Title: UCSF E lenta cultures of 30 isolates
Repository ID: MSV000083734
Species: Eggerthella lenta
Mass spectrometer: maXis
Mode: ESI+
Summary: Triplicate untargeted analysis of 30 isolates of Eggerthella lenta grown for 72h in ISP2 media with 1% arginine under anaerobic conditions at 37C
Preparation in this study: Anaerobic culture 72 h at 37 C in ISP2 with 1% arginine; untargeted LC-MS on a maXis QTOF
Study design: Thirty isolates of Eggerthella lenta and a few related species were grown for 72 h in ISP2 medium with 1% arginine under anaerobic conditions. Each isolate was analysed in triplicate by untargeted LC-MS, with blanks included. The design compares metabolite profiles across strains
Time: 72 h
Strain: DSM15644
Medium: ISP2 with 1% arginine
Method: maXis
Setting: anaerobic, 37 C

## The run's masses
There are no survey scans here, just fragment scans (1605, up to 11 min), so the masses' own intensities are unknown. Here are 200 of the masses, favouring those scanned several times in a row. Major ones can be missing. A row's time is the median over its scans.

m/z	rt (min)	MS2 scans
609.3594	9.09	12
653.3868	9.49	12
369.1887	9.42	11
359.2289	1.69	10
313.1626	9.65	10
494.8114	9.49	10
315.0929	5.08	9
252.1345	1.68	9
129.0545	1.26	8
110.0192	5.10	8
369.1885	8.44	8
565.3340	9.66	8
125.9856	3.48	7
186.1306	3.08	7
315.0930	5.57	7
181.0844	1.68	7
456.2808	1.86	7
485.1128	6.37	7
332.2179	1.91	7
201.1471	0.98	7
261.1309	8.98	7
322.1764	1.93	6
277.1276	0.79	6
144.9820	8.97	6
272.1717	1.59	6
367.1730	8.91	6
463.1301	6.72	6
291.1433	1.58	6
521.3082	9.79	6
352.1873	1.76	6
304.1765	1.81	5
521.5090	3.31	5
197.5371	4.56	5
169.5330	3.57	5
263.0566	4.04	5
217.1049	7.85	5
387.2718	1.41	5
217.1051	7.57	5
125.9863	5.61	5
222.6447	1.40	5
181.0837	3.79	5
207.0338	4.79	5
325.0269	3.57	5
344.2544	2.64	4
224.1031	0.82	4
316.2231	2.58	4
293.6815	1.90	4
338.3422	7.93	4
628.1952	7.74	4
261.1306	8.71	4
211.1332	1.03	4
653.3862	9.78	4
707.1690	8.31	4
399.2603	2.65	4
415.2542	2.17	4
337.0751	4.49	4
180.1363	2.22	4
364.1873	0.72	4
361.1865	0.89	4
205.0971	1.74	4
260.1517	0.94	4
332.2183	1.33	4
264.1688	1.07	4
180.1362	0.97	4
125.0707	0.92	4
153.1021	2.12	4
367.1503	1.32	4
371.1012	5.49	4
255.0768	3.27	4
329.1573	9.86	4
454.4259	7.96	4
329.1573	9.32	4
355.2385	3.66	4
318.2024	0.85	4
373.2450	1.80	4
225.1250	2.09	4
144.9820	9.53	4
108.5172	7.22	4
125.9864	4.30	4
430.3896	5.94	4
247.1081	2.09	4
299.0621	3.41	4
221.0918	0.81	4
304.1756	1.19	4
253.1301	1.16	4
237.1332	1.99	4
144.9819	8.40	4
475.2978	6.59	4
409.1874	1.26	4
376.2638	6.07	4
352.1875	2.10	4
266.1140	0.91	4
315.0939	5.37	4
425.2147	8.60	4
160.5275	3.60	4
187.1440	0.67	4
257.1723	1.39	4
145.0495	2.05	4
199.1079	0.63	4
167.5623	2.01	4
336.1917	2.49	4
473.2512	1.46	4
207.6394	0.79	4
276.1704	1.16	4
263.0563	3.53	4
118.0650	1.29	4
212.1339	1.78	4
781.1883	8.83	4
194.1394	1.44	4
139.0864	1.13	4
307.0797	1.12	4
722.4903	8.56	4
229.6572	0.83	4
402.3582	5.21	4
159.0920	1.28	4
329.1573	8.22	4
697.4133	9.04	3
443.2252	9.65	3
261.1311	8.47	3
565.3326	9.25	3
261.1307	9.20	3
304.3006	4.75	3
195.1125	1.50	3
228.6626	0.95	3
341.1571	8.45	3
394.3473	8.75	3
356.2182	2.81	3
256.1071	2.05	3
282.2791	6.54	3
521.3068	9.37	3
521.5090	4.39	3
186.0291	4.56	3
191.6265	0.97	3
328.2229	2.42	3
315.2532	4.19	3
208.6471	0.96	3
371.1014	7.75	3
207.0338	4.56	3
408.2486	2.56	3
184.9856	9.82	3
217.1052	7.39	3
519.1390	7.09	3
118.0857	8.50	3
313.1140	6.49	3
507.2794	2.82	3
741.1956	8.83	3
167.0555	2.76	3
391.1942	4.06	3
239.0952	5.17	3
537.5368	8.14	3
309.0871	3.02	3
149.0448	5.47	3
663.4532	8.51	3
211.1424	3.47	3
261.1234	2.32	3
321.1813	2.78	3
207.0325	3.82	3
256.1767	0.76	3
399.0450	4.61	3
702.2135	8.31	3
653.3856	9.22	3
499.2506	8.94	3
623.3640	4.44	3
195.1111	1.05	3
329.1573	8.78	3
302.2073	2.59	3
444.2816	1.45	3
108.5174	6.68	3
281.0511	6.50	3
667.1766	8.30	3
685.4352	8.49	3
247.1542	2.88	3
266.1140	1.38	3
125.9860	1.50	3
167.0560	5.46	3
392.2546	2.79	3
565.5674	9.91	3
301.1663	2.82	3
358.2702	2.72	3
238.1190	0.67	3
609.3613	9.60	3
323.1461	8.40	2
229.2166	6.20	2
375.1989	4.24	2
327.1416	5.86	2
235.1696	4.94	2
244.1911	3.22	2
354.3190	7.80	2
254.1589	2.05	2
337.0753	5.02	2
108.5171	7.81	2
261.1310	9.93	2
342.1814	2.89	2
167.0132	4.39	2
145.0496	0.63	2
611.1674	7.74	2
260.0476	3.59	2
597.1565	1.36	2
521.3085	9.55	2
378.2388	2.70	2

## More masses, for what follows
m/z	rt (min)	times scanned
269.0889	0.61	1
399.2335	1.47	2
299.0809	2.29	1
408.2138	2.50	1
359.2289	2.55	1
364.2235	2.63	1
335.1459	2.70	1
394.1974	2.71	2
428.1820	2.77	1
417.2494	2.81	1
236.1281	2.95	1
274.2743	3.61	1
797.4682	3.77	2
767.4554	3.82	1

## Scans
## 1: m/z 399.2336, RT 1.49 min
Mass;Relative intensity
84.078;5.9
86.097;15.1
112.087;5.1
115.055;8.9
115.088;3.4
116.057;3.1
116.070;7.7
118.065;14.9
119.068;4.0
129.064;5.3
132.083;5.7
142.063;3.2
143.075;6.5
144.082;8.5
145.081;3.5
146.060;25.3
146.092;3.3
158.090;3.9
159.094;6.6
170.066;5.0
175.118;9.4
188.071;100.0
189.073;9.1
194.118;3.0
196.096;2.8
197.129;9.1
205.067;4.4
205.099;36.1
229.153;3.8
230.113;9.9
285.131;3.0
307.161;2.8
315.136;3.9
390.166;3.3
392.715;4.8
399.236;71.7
[M+H]+ of C17H30N6O5; a weak lead is Pyroglutamylisoleucylarginine, CCC(C)C(NC(=O)C1CCC(=O)N1)C(=O)NC(CCCN=C(N)N)C(=O)O or something close to it.
Annotated peaks:
- 86.097 = C5H12N+
- 112.087 = C5H10N3+
- 115.055 = C9H7+
- 118.065 = C8H8N+
- 146.060 = C9H8NO+
- 188.071 = C11H10NO2+
- 197.129 = C10H17N2O2+
- 399.236 = C17H31N6O5+ precursor

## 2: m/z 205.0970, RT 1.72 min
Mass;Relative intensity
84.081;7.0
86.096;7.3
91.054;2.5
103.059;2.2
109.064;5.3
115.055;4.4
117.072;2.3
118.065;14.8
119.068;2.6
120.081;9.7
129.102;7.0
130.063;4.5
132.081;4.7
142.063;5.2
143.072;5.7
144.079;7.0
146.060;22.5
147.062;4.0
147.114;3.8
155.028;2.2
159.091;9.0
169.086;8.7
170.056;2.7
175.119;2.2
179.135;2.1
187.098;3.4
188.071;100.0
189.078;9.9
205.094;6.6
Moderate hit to Tryptophan, NC(Cc1c[nH]c2ccccc12)C(=O)O; C11H12N2O2 as [M+H]+. The formula is firmer than the structure. The spectrum does not separate it from O=C(O)CNCc1c[nH]c2ccccc12.
Annotated peaks:
- 91.054 = C7H7+ loss of C4H6N2O2
- 115.055 = C9H7+ loss of C2H6N2O2
- 118.065 = C8H8N+ loss of C3H5NO2
- 132.081 = C9H10N+ loss of C2H3NO2
- 146.060 = C9H8NO+ loss of C2H5NO
- 159.091 = C10H11N2+ loss of CH2O2
- 188.071 = C11H10NO2+ loss of NH3

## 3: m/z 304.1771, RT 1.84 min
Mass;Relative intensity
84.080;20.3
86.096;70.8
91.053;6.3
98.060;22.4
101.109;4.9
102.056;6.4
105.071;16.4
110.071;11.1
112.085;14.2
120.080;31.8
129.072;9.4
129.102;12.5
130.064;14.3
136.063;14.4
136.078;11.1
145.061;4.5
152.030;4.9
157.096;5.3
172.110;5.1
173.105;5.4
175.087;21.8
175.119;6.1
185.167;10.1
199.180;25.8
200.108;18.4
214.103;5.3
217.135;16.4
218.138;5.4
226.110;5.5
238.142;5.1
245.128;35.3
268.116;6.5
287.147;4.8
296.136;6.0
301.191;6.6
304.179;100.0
[M+H]+ of C15H21N5O2; a weak lead is N=C(N)NCCCC1NC(=O)C(Cc2ccccc2)NC1=O or something close to it. Class: Carboxylic acids and derivatives. A better scan would help confirm this.
Annotated peaks:
- 86.096 = C5H12N+
- 98.060 = C5H8NO+
- 102.056 = C4H8NO2+
- 105.071 = C8H9+ loss of C7H13N5O2
- 110.071 = C5H8N3+ loss of C10H14N2O2
- 130.064 = C9H8N+ loss of C6H14N4O2
- 173.105 = C6H13N4O2+ loss of C9H9N
- 175.087 = C10H11N2O+ loss of C5H11N3O
- 175.119 = C6H15N4O2+ loss of C9H7N
- 200.108 = C13H14NO+ loss of C2H8N4O
- 217.135 = C13H17N2O+ loss of C2H5N3O
- 226.110 = C12H12N5+
- 304.179 = C15H22N5O2+ precursor

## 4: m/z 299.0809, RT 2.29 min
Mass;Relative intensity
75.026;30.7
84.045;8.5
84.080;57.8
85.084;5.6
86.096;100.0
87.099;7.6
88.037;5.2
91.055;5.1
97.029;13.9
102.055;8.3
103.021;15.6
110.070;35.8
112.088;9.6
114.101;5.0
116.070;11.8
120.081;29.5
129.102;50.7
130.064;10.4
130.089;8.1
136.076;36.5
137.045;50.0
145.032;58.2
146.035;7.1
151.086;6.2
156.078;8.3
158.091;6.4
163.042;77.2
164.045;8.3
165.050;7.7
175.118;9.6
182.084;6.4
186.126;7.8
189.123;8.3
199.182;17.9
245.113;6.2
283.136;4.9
Likely 5'-Methylthioinosine, CSCC1OC(n2cnc3c(=O)[nH]cnc32)C(O)C1O (C11H14N4O4S, [M+H]+).
Possible structures for C11H14N4O4S [M+H]+ (probability):
- 74% 5'-Methylthioinosine, CSCC1OC(n2cnc3c(=O)[nH]cnc32)C(O)C1O
- 26% other
Annotated peaks:
- 75.026 = C3H7S+
- 84.045 = C4H6NO+
- 84.080 = C5H10N+
- 86.096 = C5H12N+
- 91.055 = C7H7+
- 97.029 = C5H5O2+
- 102.055 = C4H8NO2+ loss of C7H7N3O2S
- 103.021 = C4H7OS+ loss of C7H8N4O3
- 110.070 = C5H8N3+ loss of C6H7NO4S
- 112.088 = C5H10N3+ loss of C6H5NO4S
- 116.070 = C5H10NO2+ loss of C6H5N3O2S
- 120.081 = C8H10N+ loss of C3H5N3O4S
- 136.076 = C8H10NO+ loss of C3H5N3O3S
- 137.045 = C5H5N4O+ (piece *n1cnc2c(=O)[nH]cnc21)
- 145.032 = C6H9O2S+ loss of C5H6N4O2
- 151.086 = C8H11N2O+ loss of C3H4N2O3S
- 163.042 = C6H11O3S+ (piece *C1OC(CSC)C(O)C1O)

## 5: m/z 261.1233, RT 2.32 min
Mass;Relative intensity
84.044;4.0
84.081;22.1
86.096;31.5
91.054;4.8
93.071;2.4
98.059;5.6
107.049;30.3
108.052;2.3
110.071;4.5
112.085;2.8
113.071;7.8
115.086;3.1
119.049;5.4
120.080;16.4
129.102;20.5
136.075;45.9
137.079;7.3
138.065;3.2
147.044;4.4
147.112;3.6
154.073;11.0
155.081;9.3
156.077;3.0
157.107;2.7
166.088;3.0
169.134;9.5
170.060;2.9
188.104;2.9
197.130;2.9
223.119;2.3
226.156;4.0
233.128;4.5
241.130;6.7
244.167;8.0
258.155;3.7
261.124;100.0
[M+H]+ of C14H16N2O3; a weak lead is cyclo(tyrosyl-prolyl), O=C1NC(Cc2ccc(O)cc2)C(=O)N2CCCC12 or something close to it. Class: Carboxylic acids and derivatives.
Annotated peaks:
- 84.044 = C4H6NO+ loss of C10H11NO2
- 84.081 = C5H10N+ loss of C9H7NO3
- 86.096 = C5H12N+ loss of C9H5NO3
- 91.054 = C7H7+ loss of C7H10N2O3
- 93.071 = C7H9+ loss of C7H8N2O3
- 107.049 = C7H7O+ loss of C7H10N2O2
- 113.071 = C5H9N2O+ loss of C9H8O2
- 115.086 = C5H11N2O+ loss of C9H6O2
- 119.049 = C8H7O+ loss of C6H10N2O2
- 120.080 = C8H10N+ loss of C6H7NO3
- 129.102 = C6H13N2O+ loss of C8H4O2
- 136.075 = C8H10NO+ loss of C6H7NO2
- 147.044 = C9H7O2+ loss of C5H10N2O
- 155.081 = C7H11N2O2+ loss of C7H6O
- 170.060 = C11H8NO+ loss of C3H9NO2
- 233.128 = C13H17N2O2+ loss of CO
- 261.124 = C14H17N2O3+ precursor

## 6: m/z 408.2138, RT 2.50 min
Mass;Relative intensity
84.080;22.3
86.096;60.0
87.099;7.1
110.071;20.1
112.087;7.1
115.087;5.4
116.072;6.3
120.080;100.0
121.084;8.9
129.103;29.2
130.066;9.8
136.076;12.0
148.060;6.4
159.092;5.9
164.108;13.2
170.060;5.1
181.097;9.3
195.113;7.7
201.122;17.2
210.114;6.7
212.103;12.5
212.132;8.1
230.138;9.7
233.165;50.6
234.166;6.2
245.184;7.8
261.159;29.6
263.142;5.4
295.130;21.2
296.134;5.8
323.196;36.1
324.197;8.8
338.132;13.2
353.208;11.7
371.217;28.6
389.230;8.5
[M+H]+ of C20H29N3O6; a weak lead is Leu-Phe-Glu, CC(C)CC(N)C(=O)NC(Cc1ccccc1)C(=O)NC(CCC(=O)O)C(=O)O or something close to it.
Annotated peaks:
- 84.080 = C5H10N+
- 86.096 = C5H12N+
- 110.071 = C5H8N3+
- 112.087 = C5H10N3+
- 115.087 = C5H11N2O+
- 120.080 = C8H10N+
- 129.103 = C6H13N2O+
- 130.066 = C9H8N+
- 136.076 = C8H10NO+
- 148.060 = C5H10NO4+
- 159.092 = C10H11N2+
- 164.108 = C10H14NO+
- 170.060 = C11H8NO+
- 181.097 = C9H13N2O2+
- 195.113 = C10H15N2O2+
- 212.103 = C9H14N3O3+ loss of C11H16O3
- 230.138 = C11H20NO4+ loss of C9H10N2O2
- 233.165 = C14H21N2O+ loss of C6H9NO5
- 261.159 = C15H21N2O2+ loss of C5H9NO4
- 295.130 = C14H19N2O5+ loss of C6H11NO
- 323.196 = C17H27N2O4+ loss of C3H3NO2
- 353.208 = C18H29N2O5+ loss of C2HNO

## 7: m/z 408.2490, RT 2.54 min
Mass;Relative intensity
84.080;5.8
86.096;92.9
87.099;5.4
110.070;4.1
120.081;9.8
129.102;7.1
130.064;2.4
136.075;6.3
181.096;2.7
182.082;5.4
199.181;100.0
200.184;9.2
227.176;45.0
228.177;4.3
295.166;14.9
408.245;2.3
[M+H]+ of C21H33N3O5; probably Leu-Leu-Tyr, CC(C)CC(N)C(=O)NC(CC(C)C)C(=O)NC(Cc1ccc(O)cc1)C(=O)O or a near isomer. Class: Polypeptides.
Possible structures for C21H33N3O5 [M+H]+ (probability):
- 7% Leu-Leu-Tyr, CC(C)CC(N)C(=O)NC(CC(C)C)C(=O)NC(Cc1ccc(O)cc1)C(=O)O
- 5% Leu-Ile-Tyr, CCC(C)C(NC(=O)C(N)CC(C)C)C(=O)NC(Cc1ccc(O)cc1)C(=O)O
- 3% Ile-Leu-Tyr, CCC(C)C(N)C(=O)NC(CC(C)C)C(=O)NC(Cc1ccc(O)cc1)C(=O)O
- 85% other
Annotated peaks:
- 86.096 = C5H12N+
- 120.081 = C8H10N+
- 129.102 = C6H13N2O+
- 136.075 = C8H10NO+
- 182.082 = C9H12NO3+
- 199.181 = C11H23N2O+
- 227.176 = C12H23N2O2+ loss of C9H11NO3
- 295.166 = C15H23N2O4+ loss of C6H11NO

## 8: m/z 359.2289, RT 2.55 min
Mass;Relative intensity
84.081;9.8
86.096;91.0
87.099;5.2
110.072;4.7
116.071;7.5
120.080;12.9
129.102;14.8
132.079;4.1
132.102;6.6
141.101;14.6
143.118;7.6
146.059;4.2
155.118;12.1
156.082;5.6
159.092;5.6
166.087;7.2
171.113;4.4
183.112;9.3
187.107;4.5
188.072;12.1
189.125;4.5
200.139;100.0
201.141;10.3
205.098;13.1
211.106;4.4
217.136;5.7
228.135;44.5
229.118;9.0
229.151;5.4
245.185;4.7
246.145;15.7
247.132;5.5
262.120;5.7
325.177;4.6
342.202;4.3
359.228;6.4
[M+H]+ of C16H30N4O5; a weak lead is Leu-Asn-Ile, CCC(C)C(NC(=O)C(CC(N)=O)NC(=O)C(N)CC(C)C)C(=O)O or something close to it.
Annotated peaks:
- 84.081 = C5H10N+
- 86.096 = C5H12N+
- 110.072 = C5H8N3+
- 116.071 = C5H10NO2+
- 120.080 = C8H10N+
- 129.102 = C6H13N2O+
- 132.102 = C6H14NO2+
- 143.118 = C7H15N2O+
- 155.118 = C8H15N2O+
- 156.082 = C11H10N+
- 159.092 = C10H11N2+
- 166.087 = C9H12NO2+ loss of C7H19N3O3
- 171.113 = C8H15N2O2+ loss of C8H16N2O3
- 183.112 = C9H15N2O2+ loss of C7H16N2O3
- 187.107 = C8H15N2O3+ loss of C8H16N2O2
- 188.072 = C11H10NO2+
- 200.139 = C9H18N3O2+ loss of C7H13NO3
- 228.135 = C10H18N3O3+ loss of C6H13NO2
- 229.118 = C10H17N2O4+ loss of C6H14N2O
- 245.185 = C12H25N2O3+ loss of C4H6N2O2
- 246.145 = C10H20N3O4+ loss of C6H11NO
- 342.202 = C16H28N3O5+ loss of NH3
- 359.228 = C16H31N4O5+ precursor

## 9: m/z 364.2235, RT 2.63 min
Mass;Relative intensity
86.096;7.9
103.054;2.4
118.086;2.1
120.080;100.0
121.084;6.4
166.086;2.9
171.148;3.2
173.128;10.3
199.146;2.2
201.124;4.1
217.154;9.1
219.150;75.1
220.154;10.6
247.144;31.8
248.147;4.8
[M+H]+ of C19H29N3O4; a weak lead is Val-Phe-Val, CC(C)C(N)C(=O)NC(Cc1ccccc1)C(=O)NC(C(=O)O)C(C)C or something close to it.
Annotated peaks:
- 86.096 = C5H12N+
- 120.080 = C8H10N+
- 173.128 = C8H17N2O2+ loss of C11H13NO2
- 201.124 = C9H17N2O3+ loss of C10H13NO
- 217.154 = C10H21N2O3+ loss of C9H9NO
- 219.150 = C13H19N2O+ loss of C6H11NO3
- 247.144 = C14H19N2O2+ loss of C5H11NO2

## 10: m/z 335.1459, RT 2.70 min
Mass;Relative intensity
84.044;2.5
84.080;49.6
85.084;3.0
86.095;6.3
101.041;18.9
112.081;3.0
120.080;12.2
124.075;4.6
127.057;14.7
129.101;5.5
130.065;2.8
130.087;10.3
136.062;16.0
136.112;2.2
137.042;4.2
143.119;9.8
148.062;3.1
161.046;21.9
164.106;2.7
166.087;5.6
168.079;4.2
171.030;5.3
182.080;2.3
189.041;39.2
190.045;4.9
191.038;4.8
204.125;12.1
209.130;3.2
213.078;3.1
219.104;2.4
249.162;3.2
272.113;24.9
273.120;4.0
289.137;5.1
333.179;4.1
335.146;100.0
[M+H]+ of C14H26N2O3S2; best candidate, uncertain: Lipoyllysine, NC(CCCCNC(=O)CCCCC1CCSS1)C(=O)O. Class: Dithiolanes.
Possible structures for C14H26N2O3S2 [M+H]+ (probability):
- 57% Lipoyllysine, NC(CCCCNC(=O)CCCCC1CCSS1)C(=O)O
- 43% other
Annotated peaks:
- 84.044 = C4H6NO+
- 84.080 = C5H10N+
- 101.041 = C5H9S+
- 120.080 = C8H10N+
- 124.075 = C7H10NO+
- 127.057 = C7H11S+
- 129.101 = C6H13N2O+
- 130.065 = C9H8N+
- 130.087 = C6H12NO2+
- 136.112 = C9H14N+ loss of C5H13NO3S2
- 137.042 = C8H9S+
- 143.119 = C7H15N2O+ loss of C7H12O2S2
- 161.046 = C7H13S2+ loss of C7H14N2O3
- 166.087 = C9H12NO2+
- 171.030 = C8H11S2+ loss of C6H16N2O3
- 189.041 = C8H13OS2+ loss of C6H14N2O2
- 204.125 = C12H16N2O+•
- 213.078 = C11H17S2+ loss of C3H10N2O3
- 272.113 = C13H22NOS2+ loss of CH5NO2
- 335.146 = C14H27N2O3S2+ precursor

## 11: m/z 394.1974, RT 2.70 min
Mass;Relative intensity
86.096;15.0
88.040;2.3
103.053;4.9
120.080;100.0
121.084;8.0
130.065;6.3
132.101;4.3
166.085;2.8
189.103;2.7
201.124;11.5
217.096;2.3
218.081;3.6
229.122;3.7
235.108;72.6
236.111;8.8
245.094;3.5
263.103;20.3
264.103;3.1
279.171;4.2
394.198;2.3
[M+H]+ of C19H27N3O6; a weak lead is Leu-Phe-Asp, CC(C)CC(N)C(=O)NC(Cc1ccccc1)C(=O)NC(CC(=O)O)C(=O)O or something close to it.
Annotated peaks:
- 86.096 = C5H12N+
- 103.053 = C8H7+
- 120.080 = C8H10N+
- 130.065 = C9H8N+
- 201.124 = C9H17N2O3+ loss of C10H11NO3
- 235.108 = C12H15N2O3+ loss of C7H13NO3
- 263.103 = C13H15N2O4+ loss of C6H13NO2
- 279.171 = C15H23N2O3+ loss of C4H5NO3
- 394.198 = C19H28N3O6+ precursor

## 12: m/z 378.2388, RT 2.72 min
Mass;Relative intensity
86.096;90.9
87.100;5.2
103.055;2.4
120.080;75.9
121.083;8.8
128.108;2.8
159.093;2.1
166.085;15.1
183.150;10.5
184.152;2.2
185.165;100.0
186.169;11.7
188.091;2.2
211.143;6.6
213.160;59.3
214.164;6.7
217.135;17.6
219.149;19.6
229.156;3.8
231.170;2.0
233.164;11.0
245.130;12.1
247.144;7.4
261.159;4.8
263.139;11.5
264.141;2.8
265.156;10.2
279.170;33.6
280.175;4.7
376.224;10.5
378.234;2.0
[M+H]+ of C20H31N3O4; a weak lead is Val-Leu-Phe, CC(C)CC(NC(=O)C(N)C(C)C)C(=O)NC(Cc1ccccc1)C(=O)O or something close to it.
Annotated peaks:
- 86.096 = C5H12N+
- 120.080 = C8H10N+
- 183.150 = C10H19N2O+ loss of C10H13NO3
- 185.165 = C10H21N2O+ loss of C10H11NO3
- 211.143 = C11H19N2O2+ loss of C9H13NO2
- 213.160 = C11H21N2O2+ loss of C9H11NO2
- 217.135 = C13H17N2O+ loss of C7H15NO3
- 219.149 = C13H19N2O+ loss of C7H13NO3
- 233.164 = C14H21N2O+ loss of C6H11NO3
- 245.130 = C14H17N2O2+ loss of C6H15NO2
- 247.144 = C14H19N2O2+ loss of C6H13NO2
- 261.159 = C15H21N2O2+ loss of C5H11NO2
- 263.139 = C14H19N2O3+ loss of C6H13NO
- 265.156 = C14H21N2O3+ loss of C6H11NO
- 279.170 = C15H23N2O3+ loss of C5H9NO

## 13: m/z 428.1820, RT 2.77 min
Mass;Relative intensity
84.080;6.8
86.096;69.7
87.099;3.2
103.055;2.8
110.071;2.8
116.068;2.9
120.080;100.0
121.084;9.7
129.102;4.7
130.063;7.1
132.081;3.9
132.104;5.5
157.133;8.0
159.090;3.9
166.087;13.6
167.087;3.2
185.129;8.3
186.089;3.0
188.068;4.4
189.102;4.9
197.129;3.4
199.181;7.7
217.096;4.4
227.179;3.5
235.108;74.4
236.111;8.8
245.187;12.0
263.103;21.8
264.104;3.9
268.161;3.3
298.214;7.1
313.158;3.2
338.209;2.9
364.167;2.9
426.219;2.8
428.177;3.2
[M+H]+ of C22H25N3O6; a weak lead is Asp-Phe-Phe, NC(CC(=O)O)C(=O)NC(Cc1ccccc1)C(=O)NC(Cc1ccccc1)C(=O)O or something close to it.
Annotated peaks:
- 84.080 = C5H10N+
- 86.096 = C5H12N+
- 120.080 = C8H10N+
- 129.102 = C6H13N2O+
- 157.133 = C8H17N2O+
- 166.087 = C9H12NO2+
- 185.129 = C9H17N2O2+
- 189.102 = C11H13N2O+
- 235.108 = C12H15N2O3+ loss of C10H11NO3
- 263.103 = C13H15N2O4+ loss of C9H11NO2

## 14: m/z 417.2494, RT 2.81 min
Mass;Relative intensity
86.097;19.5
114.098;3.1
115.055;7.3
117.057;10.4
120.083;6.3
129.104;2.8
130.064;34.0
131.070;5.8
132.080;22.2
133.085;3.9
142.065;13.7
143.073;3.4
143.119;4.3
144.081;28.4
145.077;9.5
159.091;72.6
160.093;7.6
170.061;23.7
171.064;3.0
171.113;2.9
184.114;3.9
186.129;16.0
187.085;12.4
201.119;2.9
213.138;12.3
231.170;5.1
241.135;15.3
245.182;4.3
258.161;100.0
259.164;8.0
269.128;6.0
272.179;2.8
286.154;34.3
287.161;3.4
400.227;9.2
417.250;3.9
[M+H]+ of C22H32N4O4; a weak lead is CCC(C)C(NC(=O)C(NC(=O)C(N)Cc1c[nH]c2ccccc12)C(C)C)C(=O)O or something close to it.
Possible structures for C22H32N4O4 [M+H]+ (probability):
- 37% CCC(C)C(NC(=O)C(NC(=O)C(N)Cc1c[nH]c2ccccc12)C(C)C)C(=O)O
- 17% CC(C)CC(NC(=O)C(NC(=O)C(N)Cc1c[nH]c2ccccc12)C(C)C)C(=O)O
- 46% other
Annotated peaks:
- 86.097 = C5H12N+
- 115.055 = C9H7+
- 117.057 = C8H7N+•
- 132.080 = C9H10N+
- 142.065 = C10H8N+
- 143.119 = C7H15N2O+
- 144.081 = C10H10N+
- 145.077 = C9H9N2+
- 159.091 = C10H11N2+
- 170.061 = C11H8NO+
- 186.129 = C13H16N+
- 231.170 = C11H23N2O3+ loss of C11H10N2O
- 241.135 = C15H17N2O+ loss of C7H16N2O3
- 258.161 = C15H20N3O+ loss of C7H13NO3
- 269.128 = C16H17N2O2+ loss of C6H16N2O2
- 286.154 = C16H20N3O2+ loss of C6H13NO2
- 417.250 = C22H33N4O4+ precursor

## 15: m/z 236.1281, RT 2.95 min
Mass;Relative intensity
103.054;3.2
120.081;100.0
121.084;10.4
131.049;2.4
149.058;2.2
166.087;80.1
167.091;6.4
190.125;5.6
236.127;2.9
[M+H]+ of Phe-C4:0 (C13H17NO3); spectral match. CCCC(=O)NC(Cc1ccccc1)C(=O)O Isomers are not excluded.
Annotated peaks:
- 103.054 = C8H7+ loss of C5H11NO3
- 120.081 = C8H10N+ phenylalanine immonium
- 131.049 = C9H7O+ loss of C4H11NO2
- 166.087 = C9H12NO2+ (piece *NC(Cc1ccccc1)C(=O)O)
- 236.127 = C13H18NO3+ precursor

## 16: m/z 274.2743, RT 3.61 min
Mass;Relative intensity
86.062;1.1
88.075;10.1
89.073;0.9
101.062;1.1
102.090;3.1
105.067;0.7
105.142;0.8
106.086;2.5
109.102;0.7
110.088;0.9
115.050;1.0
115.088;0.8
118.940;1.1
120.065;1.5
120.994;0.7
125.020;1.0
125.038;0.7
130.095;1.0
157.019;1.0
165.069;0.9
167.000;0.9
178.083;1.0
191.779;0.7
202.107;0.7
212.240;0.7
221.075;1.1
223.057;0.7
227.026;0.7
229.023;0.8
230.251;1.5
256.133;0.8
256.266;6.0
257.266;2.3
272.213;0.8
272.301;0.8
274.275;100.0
[M+H]+ of C16H35NO2; a weak lead is Lauryldiethanolamine, CCCCCCCCCCCCN(CCO)CCO or something close to it.

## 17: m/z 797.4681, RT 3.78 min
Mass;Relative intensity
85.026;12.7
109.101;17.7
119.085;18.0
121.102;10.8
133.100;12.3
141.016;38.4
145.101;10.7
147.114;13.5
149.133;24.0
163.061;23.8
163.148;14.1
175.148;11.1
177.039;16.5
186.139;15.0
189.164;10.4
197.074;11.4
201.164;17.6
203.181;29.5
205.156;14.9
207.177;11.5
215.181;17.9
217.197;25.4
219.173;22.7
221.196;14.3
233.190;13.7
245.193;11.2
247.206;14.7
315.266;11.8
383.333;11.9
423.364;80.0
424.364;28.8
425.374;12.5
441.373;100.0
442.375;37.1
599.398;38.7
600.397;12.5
[M+H]+ of C42H68O14; a weak lead is Soyasaponin III, CC1(C)CC(O)C2(C)CCC3(C)C(=CCC4C5(C)CCC(OC6OC(C(=O)O)C(O)C(O)C6OC6OC(CO)C(O)C(O)C6O)C(C)(CO)C5CCC43C)C2C1 or something close to it. Class: Prenol lipids.
Annotated peaks:
- 109.101 = C8H13+
- 119.085 = C9H11+
- 121.102 = C9H13+
- 145.101 = C11H13+
- 149.133 = C11H17+
- 163.061 = C6H11O5+
- 163.148 = C12H19+
- 175.148 = C13H19+
- 177.039 = C6H9O6+
- 189.164 = C14H21+
- 201.164 = C15H21+
- 215.181 = C16H23+
- 217.197 = C16H25+
- 233.190 = C16H25O+
- 247.206 = C17H27O+
- 383.333 = C27H43O+
- 423.364 = C30H47O+
- 441.373 = C30H49O2+

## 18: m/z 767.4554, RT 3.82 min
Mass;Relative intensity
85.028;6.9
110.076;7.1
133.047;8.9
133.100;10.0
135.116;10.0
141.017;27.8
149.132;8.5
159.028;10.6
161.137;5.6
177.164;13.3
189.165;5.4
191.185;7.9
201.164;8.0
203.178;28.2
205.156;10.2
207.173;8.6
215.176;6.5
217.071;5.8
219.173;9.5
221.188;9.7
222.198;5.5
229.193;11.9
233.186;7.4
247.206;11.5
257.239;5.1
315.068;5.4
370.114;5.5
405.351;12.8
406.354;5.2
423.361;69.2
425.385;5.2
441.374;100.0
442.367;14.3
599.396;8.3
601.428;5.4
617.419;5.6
[M+H]+ of C41H66O13; probably Soyasaponin IV, CC1(C)CC(O)C2(C)CCC3(C)C(=CCC4C5(C)CCC(OC6OC(C(=O)O)C(O)C(O)C6OC6OCC(O)C(O)C6O)C(C)(CO)C5CCC43C)C2C1 or a near isomer.
Possible structures for C41H66O13 [M+H]+ (probability):
- 16% Soyasaponin IV, CC1(C)CC(O)C2(C)CCC3(C)C(=CCC4C5(C)CCC(OC6OC(C(=O)O)C(O)C(O)C6OC6OCC(O)C(O)C6O)C(C)(CO)C5CCC43C)C2C1
- 3% CC1(C)CC(O)C2(C)CCC3(C)C(=CCC4C5(C)CCC(OC6OC(C(=O)O)C(O)C(O)C6OC6OC(CO)C(O)C6O)C(C)(CO)C5CCC43C)C2C1
- 81% other
Annotated peaks:
- 85.028 = C4H5O2+
- 135.116 = C10H15+
- 149.132 = C11H17+
- 159.028 = C6H7O5+
- 177.164 = C13H21+
- 189.165 = C14H21+
- 201.164 = C15H21+
- 207.173 = C14H23O+
- 217.071 = C9H13O6+
- 219.173 = C15H23O+
- 247.206 = C17H27O+
- 405.351 = C30H45+
- 423.361 = C30H47O+
- 441.374 = C30H49O2+
- 599.396 = C36H55O7+ loss of C5H12O6
- 601.428 = C40H57O4+
- 617.419 = C40H57O5+

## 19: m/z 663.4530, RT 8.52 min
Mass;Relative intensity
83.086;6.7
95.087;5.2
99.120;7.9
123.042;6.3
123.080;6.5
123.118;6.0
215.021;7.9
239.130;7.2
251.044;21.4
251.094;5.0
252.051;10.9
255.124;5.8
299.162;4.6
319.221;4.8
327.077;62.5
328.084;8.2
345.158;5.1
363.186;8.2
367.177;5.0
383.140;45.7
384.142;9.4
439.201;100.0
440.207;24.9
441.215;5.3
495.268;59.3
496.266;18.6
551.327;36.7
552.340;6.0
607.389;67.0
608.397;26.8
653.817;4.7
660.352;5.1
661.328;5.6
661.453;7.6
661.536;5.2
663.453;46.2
Likely Tris(2,4-di-tert-butylphenyl)phosphate, CC(C)(C)c1ccc(OP(=O)(Oc2ccc(C(C)(C)C)cc2C(C)(C)C)Oc2ccc(C(C)(C)C)cc2C(C)(C)C)c(C(C)(C)C)c1 (C42H63O4P, [M+H]+).
Possible structures for C42H63O4P [M+H]+ (probability):
- 81% Tris(2,4-di-tert-butylphenyl)phosphate, CC(C)(C)c1ccc(OP(=O)(Oc2ccc(C(C)(C)C)cc2C(C)(C)C)Oc2ccc(C(C)(C)C)cc2C(C)(C)C)c(C(C)(C)C)c1
- 19% other
Annotated peaks:
- 83.086 = C6H11+
- 123.080 = C8H11O+
- 123.118 = C9H15+
- 327.077 = C18H16O4P+
- 383.140 = C22H24O4P+
- 495.268 = C30H40O4P+ loss of C12H24
- 551.327 = C34H48O4P+ loss of C8H16
- 607.389 = C38H56O4P+ loss of C4H8
- 608.397 = C38H57O4P+•
- 663.453 = C42H64O4P+ precursor

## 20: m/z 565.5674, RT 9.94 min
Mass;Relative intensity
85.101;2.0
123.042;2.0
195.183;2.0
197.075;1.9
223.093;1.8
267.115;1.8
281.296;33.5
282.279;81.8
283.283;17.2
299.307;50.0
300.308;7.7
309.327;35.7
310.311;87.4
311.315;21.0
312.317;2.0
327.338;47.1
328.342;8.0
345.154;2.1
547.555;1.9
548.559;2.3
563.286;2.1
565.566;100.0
[M+H]+ of C36H72N2O2; probably N-[2-(hexadecanoylamino)ethyl]octadecanamide, CCCCCCCCCCCCCCCCCC(=O)NCCNC(=O)CCCCCCCCCCCCCCC or a near isomer.
Annotated peaks:
- 281.296 = C18H37N2+
- 282.279 = C18H36NO+
- 299.307 = C18H39N2O+
- 309.327 = C20H41N2+
- 310.311 = C20H40NO+
- 327.338 = C20H43N2O+
- 565.566 = C36H73N2O2+ precursor

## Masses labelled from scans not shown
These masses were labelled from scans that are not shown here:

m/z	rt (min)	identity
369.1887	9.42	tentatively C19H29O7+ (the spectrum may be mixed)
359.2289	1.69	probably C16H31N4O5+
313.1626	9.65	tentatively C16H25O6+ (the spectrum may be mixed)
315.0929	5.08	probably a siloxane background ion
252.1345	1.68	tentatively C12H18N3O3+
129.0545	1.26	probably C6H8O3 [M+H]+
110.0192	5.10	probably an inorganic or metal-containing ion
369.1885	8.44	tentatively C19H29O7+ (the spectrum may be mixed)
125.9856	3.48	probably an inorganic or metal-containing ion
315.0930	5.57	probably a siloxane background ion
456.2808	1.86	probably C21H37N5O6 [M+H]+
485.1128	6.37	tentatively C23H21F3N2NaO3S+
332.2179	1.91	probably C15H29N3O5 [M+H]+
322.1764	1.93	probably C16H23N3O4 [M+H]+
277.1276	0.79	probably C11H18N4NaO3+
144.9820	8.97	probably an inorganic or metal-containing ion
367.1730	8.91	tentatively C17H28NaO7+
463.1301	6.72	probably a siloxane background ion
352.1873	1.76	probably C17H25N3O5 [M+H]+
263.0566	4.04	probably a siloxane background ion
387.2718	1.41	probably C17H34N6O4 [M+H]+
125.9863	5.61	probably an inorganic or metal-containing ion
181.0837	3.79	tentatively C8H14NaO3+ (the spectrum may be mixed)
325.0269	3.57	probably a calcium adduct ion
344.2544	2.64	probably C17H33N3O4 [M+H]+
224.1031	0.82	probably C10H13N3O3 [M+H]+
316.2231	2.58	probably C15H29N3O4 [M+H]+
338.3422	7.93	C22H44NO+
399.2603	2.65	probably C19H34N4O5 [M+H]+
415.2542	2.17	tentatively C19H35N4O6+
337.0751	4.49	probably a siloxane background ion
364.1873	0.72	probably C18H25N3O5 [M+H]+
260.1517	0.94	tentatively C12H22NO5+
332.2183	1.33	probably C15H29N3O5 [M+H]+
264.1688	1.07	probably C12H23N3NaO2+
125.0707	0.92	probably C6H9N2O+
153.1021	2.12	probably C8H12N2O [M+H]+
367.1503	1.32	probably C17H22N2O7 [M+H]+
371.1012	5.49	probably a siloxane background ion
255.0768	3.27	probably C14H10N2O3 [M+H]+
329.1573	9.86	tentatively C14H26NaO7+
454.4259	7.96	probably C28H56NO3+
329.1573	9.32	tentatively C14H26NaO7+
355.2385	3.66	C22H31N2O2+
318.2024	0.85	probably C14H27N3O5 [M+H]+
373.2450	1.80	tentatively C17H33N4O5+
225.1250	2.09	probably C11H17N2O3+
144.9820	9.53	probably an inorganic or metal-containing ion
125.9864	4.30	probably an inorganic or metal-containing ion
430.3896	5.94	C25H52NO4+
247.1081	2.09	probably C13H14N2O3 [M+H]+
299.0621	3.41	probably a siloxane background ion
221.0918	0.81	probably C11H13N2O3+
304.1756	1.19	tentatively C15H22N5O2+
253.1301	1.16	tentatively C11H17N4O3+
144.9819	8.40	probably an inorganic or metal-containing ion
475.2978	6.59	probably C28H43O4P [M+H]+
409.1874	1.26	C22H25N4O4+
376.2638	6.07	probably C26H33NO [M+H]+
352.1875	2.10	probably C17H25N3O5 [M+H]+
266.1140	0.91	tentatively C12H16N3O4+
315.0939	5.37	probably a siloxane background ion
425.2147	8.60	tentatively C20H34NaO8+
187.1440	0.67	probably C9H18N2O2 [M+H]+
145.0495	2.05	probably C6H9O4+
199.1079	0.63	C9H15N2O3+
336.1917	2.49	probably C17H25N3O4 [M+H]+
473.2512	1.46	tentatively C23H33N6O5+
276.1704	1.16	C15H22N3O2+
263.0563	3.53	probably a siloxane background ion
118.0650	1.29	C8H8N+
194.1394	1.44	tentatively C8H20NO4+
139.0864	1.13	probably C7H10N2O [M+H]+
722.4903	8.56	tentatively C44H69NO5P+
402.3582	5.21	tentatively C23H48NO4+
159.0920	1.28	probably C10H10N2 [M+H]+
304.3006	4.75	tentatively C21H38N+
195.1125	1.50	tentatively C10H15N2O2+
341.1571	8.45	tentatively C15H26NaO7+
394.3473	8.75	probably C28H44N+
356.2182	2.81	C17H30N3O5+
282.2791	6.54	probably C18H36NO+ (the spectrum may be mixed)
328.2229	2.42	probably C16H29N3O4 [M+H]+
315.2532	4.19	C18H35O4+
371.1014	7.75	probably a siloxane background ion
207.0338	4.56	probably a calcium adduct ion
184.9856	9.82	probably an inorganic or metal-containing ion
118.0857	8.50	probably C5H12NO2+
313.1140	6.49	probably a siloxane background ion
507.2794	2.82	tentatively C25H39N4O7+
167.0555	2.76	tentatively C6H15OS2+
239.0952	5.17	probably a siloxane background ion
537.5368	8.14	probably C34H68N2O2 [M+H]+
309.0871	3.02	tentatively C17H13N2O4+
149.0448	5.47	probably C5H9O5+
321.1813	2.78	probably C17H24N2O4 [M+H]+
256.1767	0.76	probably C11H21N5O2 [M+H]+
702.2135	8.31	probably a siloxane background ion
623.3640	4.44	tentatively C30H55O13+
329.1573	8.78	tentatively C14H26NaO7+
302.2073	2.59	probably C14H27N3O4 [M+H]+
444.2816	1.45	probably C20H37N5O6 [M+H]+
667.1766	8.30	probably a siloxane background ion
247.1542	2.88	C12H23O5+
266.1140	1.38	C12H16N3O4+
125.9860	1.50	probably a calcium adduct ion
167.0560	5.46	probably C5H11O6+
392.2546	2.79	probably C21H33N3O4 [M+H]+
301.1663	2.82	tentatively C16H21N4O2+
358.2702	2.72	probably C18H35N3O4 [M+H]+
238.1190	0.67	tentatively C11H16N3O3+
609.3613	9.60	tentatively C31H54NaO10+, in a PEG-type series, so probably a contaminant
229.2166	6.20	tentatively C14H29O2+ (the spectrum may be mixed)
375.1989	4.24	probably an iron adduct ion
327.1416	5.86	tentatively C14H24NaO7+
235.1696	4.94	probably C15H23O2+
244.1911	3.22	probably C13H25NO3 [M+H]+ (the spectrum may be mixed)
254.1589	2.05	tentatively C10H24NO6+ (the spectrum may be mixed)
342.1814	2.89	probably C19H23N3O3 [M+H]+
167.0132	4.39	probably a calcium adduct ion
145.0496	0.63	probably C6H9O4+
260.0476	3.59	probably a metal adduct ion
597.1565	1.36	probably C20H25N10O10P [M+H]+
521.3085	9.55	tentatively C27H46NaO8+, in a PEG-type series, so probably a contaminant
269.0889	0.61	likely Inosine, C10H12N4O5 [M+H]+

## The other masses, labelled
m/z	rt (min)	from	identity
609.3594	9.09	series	probably an ethoxylated polymer, one of a series with steps of C2H4O
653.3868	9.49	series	probably an ethoxylated polymer, one of a series with steps of C2H4O
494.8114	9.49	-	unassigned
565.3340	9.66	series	probably an ethoxylated polymer, one of a series with steps of C2H4O
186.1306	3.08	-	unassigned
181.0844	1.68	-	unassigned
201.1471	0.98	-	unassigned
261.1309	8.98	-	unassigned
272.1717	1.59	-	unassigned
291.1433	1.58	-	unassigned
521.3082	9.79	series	probably an ethoxylated polymer, one of a series with steps of C2H4O
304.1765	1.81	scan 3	tentatively N=C(N)NCCCC1NC(=O)C(Cc2ccccc2)NC1=O or an isomer, C15H21N5O2 [M+H]+
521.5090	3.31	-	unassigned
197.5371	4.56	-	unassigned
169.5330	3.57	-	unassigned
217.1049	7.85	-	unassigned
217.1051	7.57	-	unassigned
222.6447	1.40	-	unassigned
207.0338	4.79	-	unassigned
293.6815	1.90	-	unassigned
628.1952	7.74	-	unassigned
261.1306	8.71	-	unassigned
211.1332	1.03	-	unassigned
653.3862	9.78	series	probably an ethoxylated polymer, one of a series with steps of C2H4O
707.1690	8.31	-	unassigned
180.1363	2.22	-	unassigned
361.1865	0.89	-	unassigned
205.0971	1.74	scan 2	tentatively Tryptophan or an isomer, C11H12N2O2 [M+H]+
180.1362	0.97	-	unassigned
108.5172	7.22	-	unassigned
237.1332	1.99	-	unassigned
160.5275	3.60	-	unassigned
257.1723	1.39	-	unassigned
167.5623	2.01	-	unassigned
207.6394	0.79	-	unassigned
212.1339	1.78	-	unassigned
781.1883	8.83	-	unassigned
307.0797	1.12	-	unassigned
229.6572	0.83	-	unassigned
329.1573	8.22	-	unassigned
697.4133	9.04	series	probably an ethoxylated polymer, one of a series with steps of C2H4O
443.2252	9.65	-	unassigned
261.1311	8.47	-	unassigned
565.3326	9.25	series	probably an ethoxylated polymer, one of a series with steps of C2H4O
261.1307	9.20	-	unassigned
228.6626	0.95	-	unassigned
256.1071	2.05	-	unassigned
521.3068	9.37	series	probably an ethoxylated polymer, one of a series with steps of C2H4O
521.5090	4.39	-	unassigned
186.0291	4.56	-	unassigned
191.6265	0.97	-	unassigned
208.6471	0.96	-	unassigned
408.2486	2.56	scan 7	likely Leu-Leu-Tyr or an isomer, C21H33N3O5 [M+H]+
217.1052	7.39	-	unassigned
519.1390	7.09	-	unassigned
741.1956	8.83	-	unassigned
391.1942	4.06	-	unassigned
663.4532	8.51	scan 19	likely Tris(2,4-di-tert-butylphenyl)phosphate, C42H63O4P [M+H]+, usually a lab contaminant
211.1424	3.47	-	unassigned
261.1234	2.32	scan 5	tentatively cyclo(tyrosyl-prolyl) or an isomer, C14H16N2O3 [M+H]+
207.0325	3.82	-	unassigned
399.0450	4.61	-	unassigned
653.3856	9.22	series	probably an ethoxylated polymer, one of a series with steps of C2H4O
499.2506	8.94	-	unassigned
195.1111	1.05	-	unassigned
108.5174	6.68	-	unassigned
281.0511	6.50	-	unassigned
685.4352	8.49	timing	probably [M+Na]+ of the molecule that gives 663.4532 (likely Tris(2,4-di-tert-butylphenyl)phosphate), usually a lab contaminant
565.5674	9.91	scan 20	likely N-[2-(hexadecanoylamino)ethyl]octadecanamide or an isomer, C36H72N2O2 [M+H]+, usually a lab contaminant
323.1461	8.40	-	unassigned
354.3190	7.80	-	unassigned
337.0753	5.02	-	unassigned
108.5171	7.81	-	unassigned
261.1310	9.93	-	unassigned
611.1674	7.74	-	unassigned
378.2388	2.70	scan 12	tentatively Val-Leu-Phe or an isomer, C20H31N3O4 [M+H]+
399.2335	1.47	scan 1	tentatively Pyroglutamylisoleucylarginine or an isomer, C17H30N6O5 [M+H]+
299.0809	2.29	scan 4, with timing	likely 5'-Methylthioinosine, C11H14N4O4S [M+H]+, though it may just be [M+K]+ of the molecule that gives 261.1234 (tentatively cyclo(tyrosyl-prolyl) or an isomer)
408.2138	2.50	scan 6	tentatively Leu-Phe-Glu or an isomer, C20H29N3O6 [M+H]+
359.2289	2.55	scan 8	tentatively Leu-Asn-Ile or an isomer, C16H30N4O5 [M+H]+
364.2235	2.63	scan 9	tentatively Val-Phe-Val or an isomer, C19H29N3O4 [M+H]+
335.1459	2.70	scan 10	tentatively Lipoyllysine, C14H26N2O3S2 [M+H]+
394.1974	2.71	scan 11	tentatively Leu-Phe-Asp or an isomer, C19H27N3O6 [M+H]+
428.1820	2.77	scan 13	tentatively Asp-Phe-Phe or an isomer, C22H25N3O6 [M+H]+
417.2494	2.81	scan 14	tentatively CCC(C)C(NC(=O)C(NC(=O)C(N)Cc1c[nH]c2ccccc12)C(C)C)C(=O)O or an isomer, C22H32N4O4 [M+H]+
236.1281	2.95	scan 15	putatively Phe-C4:0, C13H17NO3 [M+H]+
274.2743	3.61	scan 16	tentatively Lauryldiethanolamine or an isomer, C16H35NO2 [M+H]+, usually a lab contaminant
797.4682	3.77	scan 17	tentatively Soyasaponin III or an isomer, C42H68O14 [M+H]+
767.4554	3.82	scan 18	likely Soyasaponin IV or an isomer, C41H66O13 [M+H]+

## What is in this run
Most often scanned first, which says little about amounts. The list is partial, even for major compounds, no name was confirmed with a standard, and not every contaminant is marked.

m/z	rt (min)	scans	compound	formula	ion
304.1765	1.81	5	tentatively N=C(N)NCCCC1NC(=O)C(Cc2ccccc2)NC1=O or an isomer	C15H21N5O2	[M+H]+
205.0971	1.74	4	tentatively Tryptophan or an isomer	C11H12N2O2	[M+H]+
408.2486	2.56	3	likely Leu-Leu-Tyr or an isomer	C21H33N3O5	[M+H]+
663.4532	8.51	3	likely Tris(2,4-di-tert-butylphenyl)phosphate, usually a lab contaminant	C42H63O4P	[M+H]+
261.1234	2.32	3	tentatively cyclo(tyrosyl-prolyl) or an isomer	C14H16N2O3	[M+H]+
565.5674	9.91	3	likely N-[2-(hexadecanoylamino)ethyl]octadecanamide or an isomer, usually a lab contaminant	C36H72N2O2	[M+H]+
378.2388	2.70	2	tentatively Val-Leu-Phe or an isomer	C20H31N3O4	[M+H]+
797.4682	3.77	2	tentatively Soyasaponin III or an isomer	C42H68O14	[M+H]+
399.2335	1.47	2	tentatively Pyroglutamylisoleucylarginine or an isomer	C17H30N6O5	[M+H]+
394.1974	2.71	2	tentatively Leu-Phe-Asp or an isomer	C19H27N3O6	[M+H]+
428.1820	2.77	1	tentatively Asp-Phe-Phe or an isomer	C22H25N3O6	[M+H]+
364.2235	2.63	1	tentatively Val-Phe-Val or an isomer	C19H29N3O4	[M+H]+
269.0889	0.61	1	likely Inosine	C10H12N4O5	[M+H]+
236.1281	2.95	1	putatively Phe-C4:0	C13H17NO3	[M+H]+
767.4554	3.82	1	likely Soyasaponin IV or an isomer	C41H66O13	[M+H]+
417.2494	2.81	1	tentatively CCC(C)C(NC(=O)C(NC(=O)C(N)Cc1c[nH]c2ccccc12)C(C)C)C(=O)O or an isomer	C22H32N4O4	[M+H]+
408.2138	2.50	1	tentatively Leu-Phe-Glu or an isomer	C20H29N3O6	[M+H]+
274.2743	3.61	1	tentatively Lauryldiethanolamine or an isomer, usually a lab contaminant	C16H35NO2	[M+H]+
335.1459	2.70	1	tentatively Lipoyllysine	C14H26N2O3S2	[M+H]+
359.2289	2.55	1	tentatively Leu-Asn-Ile or an isomer	C16H30N4O5	[M+H]+